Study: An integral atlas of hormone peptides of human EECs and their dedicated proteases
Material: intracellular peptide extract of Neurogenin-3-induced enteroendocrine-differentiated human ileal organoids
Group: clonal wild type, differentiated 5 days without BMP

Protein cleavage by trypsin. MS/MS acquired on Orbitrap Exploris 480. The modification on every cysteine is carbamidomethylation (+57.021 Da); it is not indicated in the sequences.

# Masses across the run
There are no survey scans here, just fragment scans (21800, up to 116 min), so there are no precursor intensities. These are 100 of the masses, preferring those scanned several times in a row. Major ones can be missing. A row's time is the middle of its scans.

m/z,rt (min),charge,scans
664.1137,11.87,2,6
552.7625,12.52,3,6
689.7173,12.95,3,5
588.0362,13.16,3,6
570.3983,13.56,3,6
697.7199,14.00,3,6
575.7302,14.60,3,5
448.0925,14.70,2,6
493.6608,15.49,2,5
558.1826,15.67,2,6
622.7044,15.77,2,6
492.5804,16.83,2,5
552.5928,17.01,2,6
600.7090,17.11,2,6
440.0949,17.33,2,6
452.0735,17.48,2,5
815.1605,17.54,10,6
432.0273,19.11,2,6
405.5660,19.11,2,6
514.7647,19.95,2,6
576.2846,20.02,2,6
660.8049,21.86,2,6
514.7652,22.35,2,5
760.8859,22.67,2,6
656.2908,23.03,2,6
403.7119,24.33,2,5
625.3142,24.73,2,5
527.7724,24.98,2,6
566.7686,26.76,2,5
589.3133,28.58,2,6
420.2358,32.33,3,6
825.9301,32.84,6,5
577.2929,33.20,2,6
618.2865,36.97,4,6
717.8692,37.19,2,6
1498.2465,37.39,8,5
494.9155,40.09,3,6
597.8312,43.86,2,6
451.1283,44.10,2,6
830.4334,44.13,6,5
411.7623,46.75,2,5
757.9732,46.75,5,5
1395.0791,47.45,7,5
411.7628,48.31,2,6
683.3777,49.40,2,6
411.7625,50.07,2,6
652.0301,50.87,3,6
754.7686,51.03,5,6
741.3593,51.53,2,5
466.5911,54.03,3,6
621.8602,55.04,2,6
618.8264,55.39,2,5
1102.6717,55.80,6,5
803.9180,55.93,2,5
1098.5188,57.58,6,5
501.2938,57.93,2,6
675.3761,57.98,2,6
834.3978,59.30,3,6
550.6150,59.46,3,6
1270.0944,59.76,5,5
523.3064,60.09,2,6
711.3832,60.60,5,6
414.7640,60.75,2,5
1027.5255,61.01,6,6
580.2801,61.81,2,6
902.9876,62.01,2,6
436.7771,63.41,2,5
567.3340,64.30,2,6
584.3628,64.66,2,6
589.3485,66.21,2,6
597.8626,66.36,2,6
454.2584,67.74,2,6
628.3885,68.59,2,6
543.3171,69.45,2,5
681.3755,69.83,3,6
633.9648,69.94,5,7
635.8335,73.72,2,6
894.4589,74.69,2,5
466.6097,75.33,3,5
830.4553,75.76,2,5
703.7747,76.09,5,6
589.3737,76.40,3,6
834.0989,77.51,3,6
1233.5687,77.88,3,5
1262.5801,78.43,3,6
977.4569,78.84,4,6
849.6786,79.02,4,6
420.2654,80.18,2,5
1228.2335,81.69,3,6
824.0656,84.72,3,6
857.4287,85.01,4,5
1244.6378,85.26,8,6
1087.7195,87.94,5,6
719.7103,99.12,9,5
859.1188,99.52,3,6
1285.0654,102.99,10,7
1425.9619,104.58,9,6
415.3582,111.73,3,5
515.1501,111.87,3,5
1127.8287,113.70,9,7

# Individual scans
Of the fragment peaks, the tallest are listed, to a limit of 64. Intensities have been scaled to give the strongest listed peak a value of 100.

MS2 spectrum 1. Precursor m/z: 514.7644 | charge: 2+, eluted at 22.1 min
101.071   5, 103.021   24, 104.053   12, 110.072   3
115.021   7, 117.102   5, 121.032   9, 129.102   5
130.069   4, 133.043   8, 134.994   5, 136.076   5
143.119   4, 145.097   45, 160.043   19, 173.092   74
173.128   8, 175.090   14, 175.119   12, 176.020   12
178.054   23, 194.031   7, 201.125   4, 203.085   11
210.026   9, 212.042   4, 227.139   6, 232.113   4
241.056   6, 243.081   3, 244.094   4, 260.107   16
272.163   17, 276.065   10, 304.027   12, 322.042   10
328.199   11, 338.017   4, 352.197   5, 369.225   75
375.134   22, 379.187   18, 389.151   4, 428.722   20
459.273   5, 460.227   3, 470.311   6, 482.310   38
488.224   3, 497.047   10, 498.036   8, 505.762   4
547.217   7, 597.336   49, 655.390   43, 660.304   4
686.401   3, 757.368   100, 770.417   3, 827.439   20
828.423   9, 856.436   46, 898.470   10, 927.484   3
Likeliest peptide: TAVCDIPPR [very strong]
Assignments: Imm-C(cam) 133.043; a2 145.097; b2 173.092; y1 175.119; internal VC-CO 232.113; internal VC 260.107; b3 272.163; internal CD 276.065; y3-NH3 352.197; y3 369.225; internal VCD 375.134; y6²⁺ 379.187; internal CDI 389.151; y7²⁺ 428.722; y4 482.310; prec-H2O²⁺ 505.762; b5 547.217; y5 597.336; b6 660.304; y7 856.436

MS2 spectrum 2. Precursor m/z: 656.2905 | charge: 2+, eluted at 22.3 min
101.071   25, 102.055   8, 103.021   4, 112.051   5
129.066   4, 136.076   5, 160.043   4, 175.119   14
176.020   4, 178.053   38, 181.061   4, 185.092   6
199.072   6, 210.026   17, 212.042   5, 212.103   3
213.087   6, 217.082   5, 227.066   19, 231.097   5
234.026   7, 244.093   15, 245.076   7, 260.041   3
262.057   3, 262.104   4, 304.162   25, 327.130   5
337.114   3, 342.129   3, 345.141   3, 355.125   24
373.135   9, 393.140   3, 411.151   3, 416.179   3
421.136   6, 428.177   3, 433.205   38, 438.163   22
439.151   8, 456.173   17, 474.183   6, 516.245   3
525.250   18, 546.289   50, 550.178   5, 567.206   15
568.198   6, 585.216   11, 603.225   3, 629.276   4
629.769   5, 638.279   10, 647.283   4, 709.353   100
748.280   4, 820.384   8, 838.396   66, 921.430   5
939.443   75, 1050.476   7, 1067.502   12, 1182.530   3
Likeliest peptide: EDQTEYLEER [very strong]
Assignments: Imm-Q 101.071; a1 102.055; Imm-Y 136.076; y1 175.119; internal TE-H2O 213.087; a2 217.082; b2-H2O 227.066; internal TE 231.097; internal DQ 244.093; b2 245.076; y2 304.162; a3 345.141; b3-H2O 355.125; b3 373.135; y3-NH3 416.179; y3 433.205; b4-H2O 456.173; b4 474.183; y8-H2O²⁺ 525.250; y4 546.289; b5-H2O 585.216; b5 603.225; prec-H2O²⁺ 647.283; y5 709.353; b6-H2O 748.280; y6-H2O 820.384; y6 838.396; y7-H2O 921.430; y7 939.443; y8-NH3 1050.476; y8 1067.502; y9 1182.530

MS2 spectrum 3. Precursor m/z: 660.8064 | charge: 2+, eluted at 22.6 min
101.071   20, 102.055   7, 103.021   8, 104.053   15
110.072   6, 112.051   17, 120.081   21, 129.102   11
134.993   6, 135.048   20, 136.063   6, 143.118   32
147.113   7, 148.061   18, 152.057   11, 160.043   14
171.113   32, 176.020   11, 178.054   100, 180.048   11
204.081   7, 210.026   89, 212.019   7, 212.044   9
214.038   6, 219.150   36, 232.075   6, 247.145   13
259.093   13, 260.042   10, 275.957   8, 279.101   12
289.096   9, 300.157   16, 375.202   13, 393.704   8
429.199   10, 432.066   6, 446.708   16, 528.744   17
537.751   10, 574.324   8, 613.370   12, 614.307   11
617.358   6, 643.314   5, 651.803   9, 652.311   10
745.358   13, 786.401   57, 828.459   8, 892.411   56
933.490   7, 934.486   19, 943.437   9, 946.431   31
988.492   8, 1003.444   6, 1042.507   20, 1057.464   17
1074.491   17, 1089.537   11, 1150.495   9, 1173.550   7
Likeliest peptide: FVQCPDGELQK [strong]
Assignments: Imm-Q 101.071; Imm-E 102.055; Imm-F 120.081; y1-H2O 129.102; y1 147.113; a2 219.150; b2 247.145; internal GEL 300.157; b3 375.202; y7²⁺ 393.704; y9-H2O²⁺ 528.744; y9²⁺ 537.751; y5 574.324; y7 786.401; y8 946.431; y9-NH3 1057.464; y9 1074.491; y10 1173.550

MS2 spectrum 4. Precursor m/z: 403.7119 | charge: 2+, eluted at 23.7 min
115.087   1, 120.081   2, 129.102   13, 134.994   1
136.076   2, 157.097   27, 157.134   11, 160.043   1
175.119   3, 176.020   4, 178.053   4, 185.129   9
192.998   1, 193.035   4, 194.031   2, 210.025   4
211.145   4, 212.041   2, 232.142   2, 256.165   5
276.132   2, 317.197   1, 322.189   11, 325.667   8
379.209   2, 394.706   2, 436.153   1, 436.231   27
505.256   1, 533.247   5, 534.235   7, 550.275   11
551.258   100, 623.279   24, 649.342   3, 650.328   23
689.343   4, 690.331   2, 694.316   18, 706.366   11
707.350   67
Likeliest peptide: VGVN(+0.98)GFGR [very strong]
Assignments: Imm-F 120.081; a2 129.102; b2 157.097; y1 175.119; y2 232.142; b3 256.165; y5²⁺ 276.132; y6²⁺ 325.667; y3 379.209; prec-H2O²⁺ 394.706; y4 436.231; y5-NH3 534.235; y5 551.258; y6 650.328; y7 707.350

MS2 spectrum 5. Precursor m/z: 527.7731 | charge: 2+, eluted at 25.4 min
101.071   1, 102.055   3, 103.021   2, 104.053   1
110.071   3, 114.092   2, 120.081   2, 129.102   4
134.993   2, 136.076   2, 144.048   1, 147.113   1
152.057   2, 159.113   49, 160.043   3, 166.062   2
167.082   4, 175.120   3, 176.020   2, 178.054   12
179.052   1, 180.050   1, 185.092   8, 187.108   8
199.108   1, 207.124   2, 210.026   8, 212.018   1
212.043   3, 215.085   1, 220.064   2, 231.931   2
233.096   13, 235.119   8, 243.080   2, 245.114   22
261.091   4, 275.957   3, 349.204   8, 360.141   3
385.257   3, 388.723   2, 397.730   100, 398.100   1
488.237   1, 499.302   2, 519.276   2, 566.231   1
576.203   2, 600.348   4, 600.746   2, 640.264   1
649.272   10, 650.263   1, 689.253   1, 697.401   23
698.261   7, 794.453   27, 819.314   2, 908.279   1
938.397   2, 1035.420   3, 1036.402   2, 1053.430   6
Likeliest peptide: EMPPTNPIR [very strong]
Assignments: a1 102.055; Imm-M 104.053; y1 175.120; internal PT 199.108; a2 233.096; b2-H2O 243.080; b2 261.091; y6²⁺ 349.204; y3 385.257; y7-H2O²⁺ 388.723; y7²⁺ 397.730; y4 499.302; y5 600.348; y6 697.401; y7 794.453

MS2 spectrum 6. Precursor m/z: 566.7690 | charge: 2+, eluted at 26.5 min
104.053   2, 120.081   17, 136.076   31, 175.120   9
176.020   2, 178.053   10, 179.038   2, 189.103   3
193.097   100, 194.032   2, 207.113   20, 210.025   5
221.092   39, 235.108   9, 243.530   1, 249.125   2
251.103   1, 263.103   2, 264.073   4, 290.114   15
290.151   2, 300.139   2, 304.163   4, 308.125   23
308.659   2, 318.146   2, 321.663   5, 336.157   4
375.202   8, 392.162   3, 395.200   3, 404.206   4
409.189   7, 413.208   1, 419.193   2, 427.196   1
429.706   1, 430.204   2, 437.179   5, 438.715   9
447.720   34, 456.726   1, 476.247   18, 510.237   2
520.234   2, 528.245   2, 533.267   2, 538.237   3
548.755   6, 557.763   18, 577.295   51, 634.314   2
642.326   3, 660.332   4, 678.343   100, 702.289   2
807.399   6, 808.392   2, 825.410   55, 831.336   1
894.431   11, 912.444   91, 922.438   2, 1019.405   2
Likeliest peptide: GYSFTTTAER [very strong]
Assignments: Imm-F 120.081; Imm-Y 136.076; y1 175.120; a2 193.097; internal SF-CO 207.113; b2 221.092; internal SF 235.108; internal FT 249.125; internal YS 251.103; b3-H2O 290.114; y2 304.163; b3 308.125; internal SFT-H2O 318.146; internal SFT 336.157; y3 375.202; y7-H2O²⁺ 404.206; y7²⁺ 413.208; b4-H2O 437.179; y8-H2O²⁺ 447.720; y8²⁺ 456.726; y4 476.247; prec-H2O²⁺ 557.763; y5 577.295; y6-H2O 660.332; y6 678.343; y7-H2O 807.399; y7-NH3 808.392; y7 825.410; y8-H2O 894.431; y8 912.444

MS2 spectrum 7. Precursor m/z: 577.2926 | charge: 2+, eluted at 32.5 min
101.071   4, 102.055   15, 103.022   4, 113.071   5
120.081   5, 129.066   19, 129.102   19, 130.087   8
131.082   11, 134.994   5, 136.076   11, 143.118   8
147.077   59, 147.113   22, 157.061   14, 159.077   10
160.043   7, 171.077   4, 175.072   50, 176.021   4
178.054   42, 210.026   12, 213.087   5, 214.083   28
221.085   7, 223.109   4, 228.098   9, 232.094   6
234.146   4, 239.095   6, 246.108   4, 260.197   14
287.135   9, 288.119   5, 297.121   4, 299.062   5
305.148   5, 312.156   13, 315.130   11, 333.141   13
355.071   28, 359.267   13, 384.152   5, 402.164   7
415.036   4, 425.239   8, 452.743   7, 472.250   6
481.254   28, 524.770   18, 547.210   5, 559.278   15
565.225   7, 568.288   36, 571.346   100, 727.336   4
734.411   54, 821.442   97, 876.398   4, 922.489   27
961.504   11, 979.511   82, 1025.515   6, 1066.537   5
Likeliest peptide: SSGTSYPDVLK [very strong]
Assignments: y1-H2O 129.102; y1-NH3 130.087; internal GT-CO 131.082; Imm-Y 136.076; a2 147.077; y1 147.113; b2-H2O 157.061; internal GT 159.077; b2 175.072; internal PD 213.087; b3-H2O 214.083; internal SGT-H2O 228.098; b3 232.094; internal SGT 246.108; y2 260.197; a4 305.148; internal PDV 312.156; b4-H2O 315.130; b4 333.141; y3 359.267; b5-H2O 402.164; internal PDVL 425.239; y8-H2O²⁺ 452.743; y9-H2O²⁺ 481.254; y10-H2O²⁺ 524.770; b6-H2O 565.225; prec-H2O²⁺ 568.288; y5 571.346; y6 734.411; y7 821.442; y8 922.489; y9-H2O 961.504; y9 979.511; y10 1066.537

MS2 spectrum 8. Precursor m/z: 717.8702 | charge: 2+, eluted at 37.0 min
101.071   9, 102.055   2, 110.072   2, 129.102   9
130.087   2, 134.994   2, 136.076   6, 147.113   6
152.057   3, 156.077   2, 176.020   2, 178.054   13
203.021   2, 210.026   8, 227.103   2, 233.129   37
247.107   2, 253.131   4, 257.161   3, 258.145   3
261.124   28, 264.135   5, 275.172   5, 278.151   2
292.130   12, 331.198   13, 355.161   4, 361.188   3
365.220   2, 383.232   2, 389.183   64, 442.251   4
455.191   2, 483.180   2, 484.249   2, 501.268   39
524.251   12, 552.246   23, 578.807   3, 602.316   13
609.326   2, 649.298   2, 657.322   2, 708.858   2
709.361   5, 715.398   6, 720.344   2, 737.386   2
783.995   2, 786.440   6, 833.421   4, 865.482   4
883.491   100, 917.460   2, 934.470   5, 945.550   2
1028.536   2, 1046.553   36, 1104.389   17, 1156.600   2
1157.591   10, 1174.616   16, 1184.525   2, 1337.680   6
Likeliest peptide: PYQYPALTPEQK [very strong]
Assignments: Imm-Q 101.071; Imm-E 102.055; y1-H2O 129.102; y1-NH3 130.087; Imm-Y 136.076; y1 147.113; internal PE 227.103; a2 233.129; y2-H2O 257.161; y2-NH3 258.145; b2 261.124; internal YQ-CO 264.135; y2 275.172; internal YQ 292.130; internal PEQ 355.161; a3 361.188; internal PALT 383.232; b3 389.183; y8²⁺ 442.251; internal YQY 455.191; y4 501.268; a4 524.251; b4 552.246; y10-H2O²⁺ 578.807; y5 602.316; internal PALTPE 609.326; b5 649.298; prec-H2O²⁺ 708.858; prec-NH3²⁺ 709.361; y6 715.398; b6 720.344; y7 786.440; b7 833.421; y8-H2O 865.482; y8 883.491; b8 934.470; y9-H2O 1028.536; y9 1046.553; y10-H2O 1156.600; y10-NH3 1157.591; y10 1174.616; y11 1337.680

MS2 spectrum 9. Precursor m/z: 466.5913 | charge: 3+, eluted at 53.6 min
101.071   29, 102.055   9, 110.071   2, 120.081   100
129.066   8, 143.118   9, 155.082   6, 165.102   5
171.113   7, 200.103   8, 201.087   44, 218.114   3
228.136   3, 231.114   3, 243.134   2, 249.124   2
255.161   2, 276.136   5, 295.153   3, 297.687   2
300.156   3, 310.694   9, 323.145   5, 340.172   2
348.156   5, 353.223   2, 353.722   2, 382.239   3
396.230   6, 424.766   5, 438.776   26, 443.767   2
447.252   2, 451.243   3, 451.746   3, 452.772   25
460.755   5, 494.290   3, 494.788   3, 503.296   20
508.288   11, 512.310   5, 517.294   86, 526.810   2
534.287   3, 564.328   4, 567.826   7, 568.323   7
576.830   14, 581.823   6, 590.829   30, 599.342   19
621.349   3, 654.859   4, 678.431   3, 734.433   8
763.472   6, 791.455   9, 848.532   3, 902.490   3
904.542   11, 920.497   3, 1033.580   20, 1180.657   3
Likeliest peptide: AGGHKLGLGLEFQA [very strong]
Assignments: a2 101.071; Imm-E 102.055; Imm-H 110.071; Imm-F 120.081; b2 129.066; internal LG-CO 143.118; internal LG 171.113; y2-H2O 200.103; y2-NH3 201.087; y2 218.114; internal GLG 228.136; internal LE 243.134; internal FQ 276.136; a4 295.153; internal GLE 300.156; b4 323.145; y3-NH3 348.156; b9²⁺ 396.230; b10-H2O²⁺ 443.767; b5 451.243; b10²⁺ 452.772; b11-H2O²⁺ 508.288; b11²⁺ 517.294; b6 564.328; b12-H2O²⁺ 581.823; b12²⁺ 590.829; b7 621.349; b13²⁺ 654.859; b8 734.433; b9 791.455; b10 904.542; b11 1033.580; b12 1180.657

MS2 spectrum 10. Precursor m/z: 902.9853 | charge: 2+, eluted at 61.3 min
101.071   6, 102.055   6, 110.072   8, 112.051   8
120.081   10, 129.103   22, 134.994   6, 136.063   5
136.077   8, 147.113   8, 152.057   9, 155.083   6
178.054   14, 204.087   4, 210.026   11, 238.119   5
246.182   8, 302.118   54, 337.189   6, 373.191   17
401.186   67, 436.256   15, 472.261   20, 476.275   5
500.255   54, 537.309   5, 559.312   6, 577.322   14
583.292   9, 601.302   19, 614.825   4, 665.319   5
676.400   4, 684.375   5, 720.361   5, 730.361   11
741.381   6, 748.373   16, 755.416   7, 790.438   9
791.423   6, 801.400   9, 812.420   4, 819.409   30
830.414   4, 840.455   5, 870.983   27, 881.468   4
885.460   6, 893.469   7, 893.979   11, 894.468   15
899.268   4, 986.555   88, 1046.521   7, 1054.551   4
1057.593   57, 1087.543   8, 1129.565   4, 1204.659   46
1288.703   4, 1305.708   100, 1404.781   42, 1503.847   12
Likeliest peptide: PGM(+15.99)VVTFAPVNVTTEVK [strong]; P(+15.99)GMVVTFAPVNVTTEVK [very weak]
Assignments, taking the likeliest candidate: Imm-E 102.055; Imm-F 120.081; y1-H2O 129.103; y1 147.113; b2 155.083; b3-CH4SO 238.119; y2 246.182; b3 302.118; b4-CH4SO 337.189; a4 373.191; b4 401.186; b5-CH4SO 436.256; a5 472.261; y4 476.275; b5 500.255; b6-CH4SO 537.309; y5-H2O 559.312; y5 577.322; b6-H2O 583.292; b6 601.302; b7-CH4SO 684.375; b7-H2O 730.361; b7 748.373; b8-CH4SO 755.416; y7 790.438; b8-H2O 801.400; b8 819.409; prec-CH4SO²⁺ 870.983; prec-H2O²⁺ 893.979; prec-NH3²⁺ 894.468; y9 986.555; y10 1057.593; b11 1129.565; y11 1204.659; y12 1305.708; y13 1404.781; y14 1503.847

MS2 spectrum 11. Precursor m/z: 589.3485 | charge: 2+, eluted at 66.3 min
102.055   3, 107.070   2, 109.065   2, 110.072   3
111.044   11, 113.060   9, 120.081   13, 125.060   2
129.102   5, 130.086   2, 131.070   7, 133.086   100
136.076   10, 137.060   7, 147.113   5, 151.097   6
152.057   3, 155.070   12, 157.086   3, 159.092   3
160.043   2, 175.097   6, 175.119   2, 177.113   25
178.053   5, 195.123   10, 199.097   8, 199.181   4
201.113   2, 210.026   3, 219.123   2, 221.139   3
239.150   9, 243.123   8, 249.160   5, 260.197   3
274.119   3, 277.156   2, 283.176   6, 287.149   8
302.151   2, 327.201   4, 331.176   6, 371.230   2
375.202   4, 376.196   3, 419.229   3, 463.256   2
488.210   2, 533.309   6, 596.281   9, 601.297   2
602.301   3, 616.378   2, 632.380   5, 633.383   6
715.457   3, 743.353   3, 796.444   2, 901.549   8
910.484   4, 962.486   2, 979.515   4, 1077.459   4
Likeliest peptide: LYSVVSQLIR [strong]
Assignments: Imm-Y 136.076; y1 175.119; a2 249.160; b2 277.156; b4 463.256; y5 616.378; y8 901.549

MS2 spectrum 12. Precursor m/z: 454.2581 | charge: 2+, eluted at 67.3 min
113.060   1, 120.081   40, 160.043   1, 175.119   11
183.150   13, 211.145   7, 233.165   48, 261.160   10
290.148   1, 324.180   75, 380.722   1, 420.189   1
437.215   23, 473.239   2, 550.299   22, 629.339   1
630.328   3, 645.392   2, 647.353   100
Likeliest peptide: FLPLFDR [very strong]
Assignments: Imm-F 120.081; y1 175.119; internal LP-CO 183.150; internal LP 211.145; a2 233.165; b2 261.160; y2 290.148; y5²⁺ 324.180; y6²⁺ 380.722; y3-NH3 420.189; y3 437.215; internal PLFD 473.239; y4 550.299; y5-H2O 629.339; y5-NH3 630.328; y5 647.353

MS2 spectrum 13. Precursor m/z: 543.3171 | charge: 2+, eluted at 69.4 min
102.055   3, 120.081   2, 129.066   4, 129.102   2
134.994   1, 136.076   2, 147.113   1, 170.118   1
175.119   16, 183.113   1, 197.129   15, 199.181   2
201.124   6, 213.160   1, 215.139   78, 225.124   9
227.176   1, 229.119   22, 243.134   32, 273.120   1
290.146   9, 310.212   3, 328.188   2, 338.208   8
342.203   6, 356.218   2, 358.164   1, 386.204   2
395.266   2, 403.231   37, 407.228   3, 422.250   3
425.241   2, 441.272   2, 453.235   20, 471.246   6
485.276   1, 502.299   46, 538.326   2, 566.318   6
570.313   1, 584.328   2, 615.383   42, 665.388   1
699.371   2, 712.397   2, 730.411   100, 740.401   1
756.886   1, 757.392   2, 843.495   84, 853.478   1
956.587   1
Likeliest peptide: EIIDLVLDR [very strong]
Assignments: a1 102.055; y1 175.119; internal II-CO 199.181; internal ID-CO 201.124; internal LV 213.160; a2 215.139; b2-H2O 225.124; internal II 227.176; internal ID 229.119; b2 243.134; y2-NH3 273.120; y2 290.146; internal DLV 328.188; b3-H2O 338.208; internal IID 342.203; b3 356.218; y3-NH3 386.204; y3 403.231; y7²⁺ 422.250; internal IDLV 441.272; b4-H2O 453.235; b4 471.246; y4-NH3 485.276; y4 502.299; b5-H2O 566.318; b5 584.328; y5 615.383; b6-H2O 665.388; y6-H2O 712.397; y6 730.411; y7 843.495; y8 956.587

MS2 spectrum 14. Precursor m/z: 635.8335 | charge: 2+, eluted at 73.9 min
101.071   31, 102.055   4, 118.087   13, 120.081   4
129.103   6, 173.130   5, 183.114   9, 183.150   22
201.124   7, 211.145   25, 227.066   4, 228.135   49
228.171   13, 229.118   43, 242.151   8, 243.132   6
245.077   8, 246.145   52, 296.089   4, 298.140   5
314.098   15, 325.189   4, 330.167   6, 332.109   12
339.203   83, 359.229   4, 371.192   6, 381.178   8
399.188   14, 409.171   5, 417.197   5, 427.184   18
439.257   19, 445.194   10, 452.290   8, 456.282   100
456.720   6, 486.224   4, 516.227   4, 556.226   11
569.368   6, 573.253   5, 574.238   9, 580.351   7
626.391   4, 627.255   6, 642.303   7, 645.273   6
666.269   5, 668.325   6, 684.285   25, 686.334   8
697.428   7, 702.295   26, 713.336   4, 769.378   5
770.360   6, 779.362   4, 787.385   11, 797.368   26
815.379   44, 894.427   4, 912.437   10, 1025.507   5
Likeliest peptide: EDSLEAGLPLQV [very strong]
Assignments: Imm-Q 101.071; a1 102.055; y1 118.087; internal SL-CO 173.130; internal SL-H2O 183.114; internal LP-CO 183.150; internal SL 201.124; internal LP 211.145; b2-H2O 227.066; y2-H2O 228.135; y2-NH3 229.118; internal LQ 242.151; internal LE 243.132; b2 245.077; y2 246.145; b3-H2O 314.098; internal SLE 330.167; b3 332.109; internal PLQ 339.203; y3 359.229; internal LEAG 371.192; a4 417.197; b4-H2O 427.184; y4-NH3 439.257; b4 445.194; internal LPLQ 452.290; y4 456.282; b5-H2O 556.226; y5 569.368; b5 574.238; y6 626.391; b6 645.273; b7-H2O 684.285; y7 697.428; b7 702.295; a8 787.385; b8-H2O 797.368; b8 815.379; b9-H2O 894.427; b9 912.437

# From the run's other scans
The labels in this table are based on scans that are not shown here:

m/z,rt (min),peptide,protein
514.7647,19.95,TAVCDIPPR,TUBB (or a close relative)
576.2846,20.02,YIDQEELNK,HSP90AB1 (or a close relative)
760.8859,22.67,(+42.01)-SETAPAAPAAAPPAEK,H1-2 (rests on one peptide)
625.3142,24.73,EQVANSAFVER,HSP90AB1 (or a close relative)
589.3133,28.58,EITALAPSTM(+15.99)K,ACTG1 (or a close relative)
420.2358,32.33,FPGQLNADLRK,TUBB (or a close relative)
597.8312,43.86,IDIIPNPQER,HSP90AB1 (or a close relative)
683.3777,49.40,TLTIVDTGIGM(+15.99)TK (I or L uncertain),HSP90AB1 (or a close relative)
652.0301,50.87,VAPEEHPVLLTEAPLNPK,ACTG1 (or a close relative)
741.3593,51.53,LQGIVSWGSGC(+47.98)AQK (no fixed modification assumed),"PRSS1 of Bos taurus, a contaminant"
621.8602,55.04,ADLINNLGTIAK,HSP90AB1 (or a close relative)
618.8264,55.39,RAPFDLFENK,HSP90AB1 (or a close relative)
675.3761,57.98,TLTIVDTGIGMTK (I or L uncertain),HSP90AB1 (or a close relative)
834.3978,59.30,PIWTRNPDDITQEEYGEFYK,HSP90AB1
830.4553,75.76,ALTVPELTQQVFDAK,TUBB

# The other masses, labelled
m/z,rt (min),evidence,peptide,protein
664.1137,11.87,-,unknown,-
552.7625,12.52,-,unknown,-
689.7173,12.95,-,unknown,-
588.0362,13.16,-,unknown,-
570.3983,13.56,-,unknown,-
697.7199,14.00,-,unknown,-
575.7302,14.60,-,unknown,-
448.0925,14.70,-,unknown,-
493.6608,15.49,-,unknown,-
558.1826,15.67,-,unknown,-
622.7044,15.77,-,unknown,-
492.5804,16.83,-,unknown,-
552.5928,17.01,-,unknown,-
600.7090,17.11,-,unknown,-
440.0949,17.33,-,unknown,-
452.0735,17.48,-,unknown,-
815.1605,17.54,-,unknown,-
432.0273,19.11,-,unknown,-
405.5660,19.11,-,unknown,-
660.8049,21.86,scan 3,FVQCPDGELQK,RUVBL2
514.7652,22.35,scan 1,TAVCDIPPR,TUBB (or a close relative)
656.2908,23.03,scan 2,EDQTEYLEER,HSP90AB1 (or a close relative)
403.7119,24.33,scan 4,VGVN(+0.98)GFGR,GAPDH
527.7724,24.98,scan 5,EMPPTNPIR,SFN
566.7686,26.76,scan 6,GYSFTTTAER,ACTG1 (or a close relative)
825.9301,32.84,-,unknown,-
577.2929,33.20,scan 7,SSGTSYPDVLK,"PRSS1 of Bos taurus, a contaminant"
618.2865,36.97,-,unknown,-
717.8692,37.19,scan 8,PYQYPALTPEQK,ALDOA
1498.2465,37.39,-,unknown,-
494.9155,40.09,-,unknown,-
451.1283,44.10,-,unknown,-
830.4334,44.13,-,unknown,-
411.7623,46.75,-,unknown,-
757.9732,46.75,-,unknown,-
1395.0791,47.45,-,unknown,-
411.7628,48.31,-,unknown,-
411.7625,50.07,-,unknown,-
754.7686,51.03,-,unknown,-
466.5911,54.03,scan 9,AGGHKLGLGLEFQA,VDAC1
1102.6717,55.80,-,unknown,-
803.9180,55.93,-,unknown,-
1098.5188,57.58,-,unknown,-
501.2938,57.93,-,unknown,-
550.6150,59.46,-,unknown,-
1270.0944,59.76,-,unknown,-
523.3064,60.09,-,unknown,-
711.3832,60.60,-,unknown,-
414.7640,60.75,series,"likely a PEG-type polymer or detergent, one of a series with steps of C2H4O",-
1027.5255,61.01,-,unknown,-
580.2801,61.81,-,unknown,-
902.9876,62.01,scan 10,PGM(+15.99)VVTFAPVNVTTEVK (site uncertain),EEF1A1 (or a close relative)
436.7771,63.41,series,"likely a PEG-type polymer or detergent, one of a series with steps of C2H4O",-
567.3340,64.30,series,"likely a PEG-type polymer or detergent, one of a series with steps of C2H4O",-
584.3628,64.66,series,"likely a PEG-type polymer or detergent, one of a series with steps of C2H4O",-
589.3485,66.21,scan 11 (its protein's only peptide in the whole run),LYSVVSQLIR,USP9X (or a close relative) (rests on one peptide)
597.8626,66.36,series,"likely a PEG-type polymer or detergent, one of a series with steps of C2H4O",-
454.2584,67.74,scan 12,FLPLFDR,HSPE1
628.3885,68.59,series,"likely a PEG-type polymer or detergent, one of a series with steps of C2H4O",-
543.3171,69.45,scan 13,EIIDLVLDR,TUBA1B (or a close relative)
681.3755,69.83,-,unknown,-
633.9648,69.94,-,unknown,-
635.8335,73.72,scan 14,EDSLEAGLPLQV,CHGA
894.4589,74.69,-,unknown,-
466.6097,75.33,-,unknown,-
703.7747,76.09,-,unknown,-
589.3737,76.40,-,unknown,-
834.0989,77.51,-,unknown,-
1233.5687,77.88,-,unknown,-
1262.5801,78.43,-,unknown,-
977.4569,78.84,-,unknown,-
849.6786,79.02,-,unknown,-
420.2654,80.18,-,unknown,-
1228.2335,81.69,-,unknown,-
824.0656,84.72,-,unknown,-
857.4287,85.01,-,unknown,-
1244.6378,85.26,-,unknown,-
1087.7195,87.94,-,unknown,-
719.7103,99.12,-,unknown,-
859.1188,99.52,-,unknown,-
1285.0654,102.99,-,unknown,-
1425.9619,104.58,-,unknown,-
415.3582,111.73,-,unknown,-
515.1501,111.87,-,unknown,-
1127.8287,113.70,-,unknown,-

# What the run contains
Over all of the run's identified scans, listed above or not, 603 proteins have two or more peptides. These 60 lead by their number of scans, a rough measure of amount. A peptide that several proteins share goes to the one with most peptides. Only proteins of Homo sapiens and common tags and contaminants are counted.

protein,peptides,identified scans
"Heat shock protein HSP 90-beta (HSP90AB1, P08238)",60,240
"Actin, cytoplasmic 2 (ACTG1, P63261)",56,176
"Tubulin beta chain (TUBB, P07437)",31,129
"Serine protease 1 (PRSS1, P00760, Bos taurus), a common contaminant",22,121
"Elongation factor 1-alpha 1 (EEF1A1, P68104) (or a close relative)",28,116
"Tubulin alpha-1B chain (TUBA1B, P68363) (or a close relative)",30,97
"Heat shock cognate 71 kDa protein (HSPA8, P11142)",31,95
"Elongation factor 2 (EEF2, P13639)",36,81
"Pyruvate kinase PKM (PKM, P14618)",32,80
"Glyceraldehyde-3-phosphate dehydrogenase (GAPDH, P04406)",31,78
"Alpha-enolase (ENO1, P06733)",30,78
"Fatty acid synthase (FASN, P49327)",54,77
"Alpha-actinin-1 (ACTN1, P12814)",39,76
"Filamin-A (FLNA, P21333)",46,58
"Epidermal growth factor receptor (EGFR, P00533)",33,58
"Myosin-9 (MYH9, P35579)",43,57
"Endoplasmin (HSP90B1, P14625)",32,56
"Keratin, type II cytoskeletal 8 (KRT8, P05787)",34,53
"Heat shock protein HSP 90-alpha (HSP90AA1, P07900)",21,53
"Chromogranin-A (CHGA, P10645)",28,51
"Peptidyl-prolyl cis-trans isomerase A (PPIA, P62937)",11,51
"Keratin, type I cytoskeletal 18 (KRT18, P05783)",27,50
"Annexin A2 (ANXA2, P07355)",26,49
"L-lactate dehydrogenase A chain (LDHA, P00338)",22,49
"Heat shock 70 kDa protein 1A (HSPA1A, P0DMV8)",22,47
"Ezrin (EZR, P15311)",27,46
"Peroxiredoxin-1 (PRDX1, Q06830)",15,46
"Fructose-bisphosphate aldolase A (ALDOA, P04075)",20,41
"Endoplasmic reticulum chaperone BiP (HSPA5, P11021)",20,41
"Protein disulfide-isomerase A3 (PDIA3, P30101)",24,40
"14-3-3 protein sigma (SFN, P31947)",14,40
"60 kDa heat shock protein, mitochondrial (HSPD1, P10809)",20,39
"Protein disulfide-isomerase (P4HB, P07237)",20,38
"Nucleoside diphosphate kinase B (NME2, P22392)",13,37
"Phosphoglycerate kinase 1 (PGK1, P00558)",20,36
"Keratin, type II cytoskeletal 7 (KRT7, P08729)",21,35
"Plastin-2 (LCP1, P13796)",19,34
"Glutathione S-transferase P (GSTP1, P09211)",14,34
"Heterogeneous nuclear ribonucleoproteins A2/B1 (HNRNPA2B1, P22626)",18,32
"Elongation factor 1-gamma (EEF1G, P26641)",17,32
"Triosephosphate isomerase (TPI1, P60174)",14,32
"Nucleolin (NCL, P19338)",19,31
"Annexin A1 (ANXA1, P04083)",18,31
"Stress-70 protein, mitochondrial (HSPA9, P38646)",17,31
"Cofilin-1 (CFL1, P23528)",15,31
"Sodium/potassium-transporting ATPase subunit alpha-1 (ATP1A1, P05023)",20,30
"Transitional endoplasmic reticulum ATPase (VCP, P55072)",20,30
"D-3-phosphoglycerate dehydrogenase (PHGDH, O43175)",15,30
"Histone H2AX (H2AX, P16104) (or a close relative)",12,30
"14-3-3 protein zeta/delta (YWHAZ, P63104)",12,30
"Clathrin heavy chain 1 (CLTC, Q00610)",24,29
"Histone H2B type 1-D (H2BC5, P58876) (or a close relative)",6,29
"Stress-induced-phosphoprotein 1 (STIP1, P31948)",19,28
"ATP synthase F(1) complex subunit beta, mitochondrial (ATP5F1B, P06576)",16,28
"T-complex protein 1 subunit gamma (CCT3, P49368)",17,26
"Adenosylhomocysteinase (AHCY, P23526)",15,26
"Prelamin-A/C (LMNA, P02545)",24,25
"Heterogeneous nuclear ribonucleoprotein K (HNRNPK, P61978)",14,25
"Albumin (ALB, P02769, Bos taurus), a common contaminant",20,24
"Neuroblast differentiation-associated protein AHNAK (AHNAK, Q09666)",19,24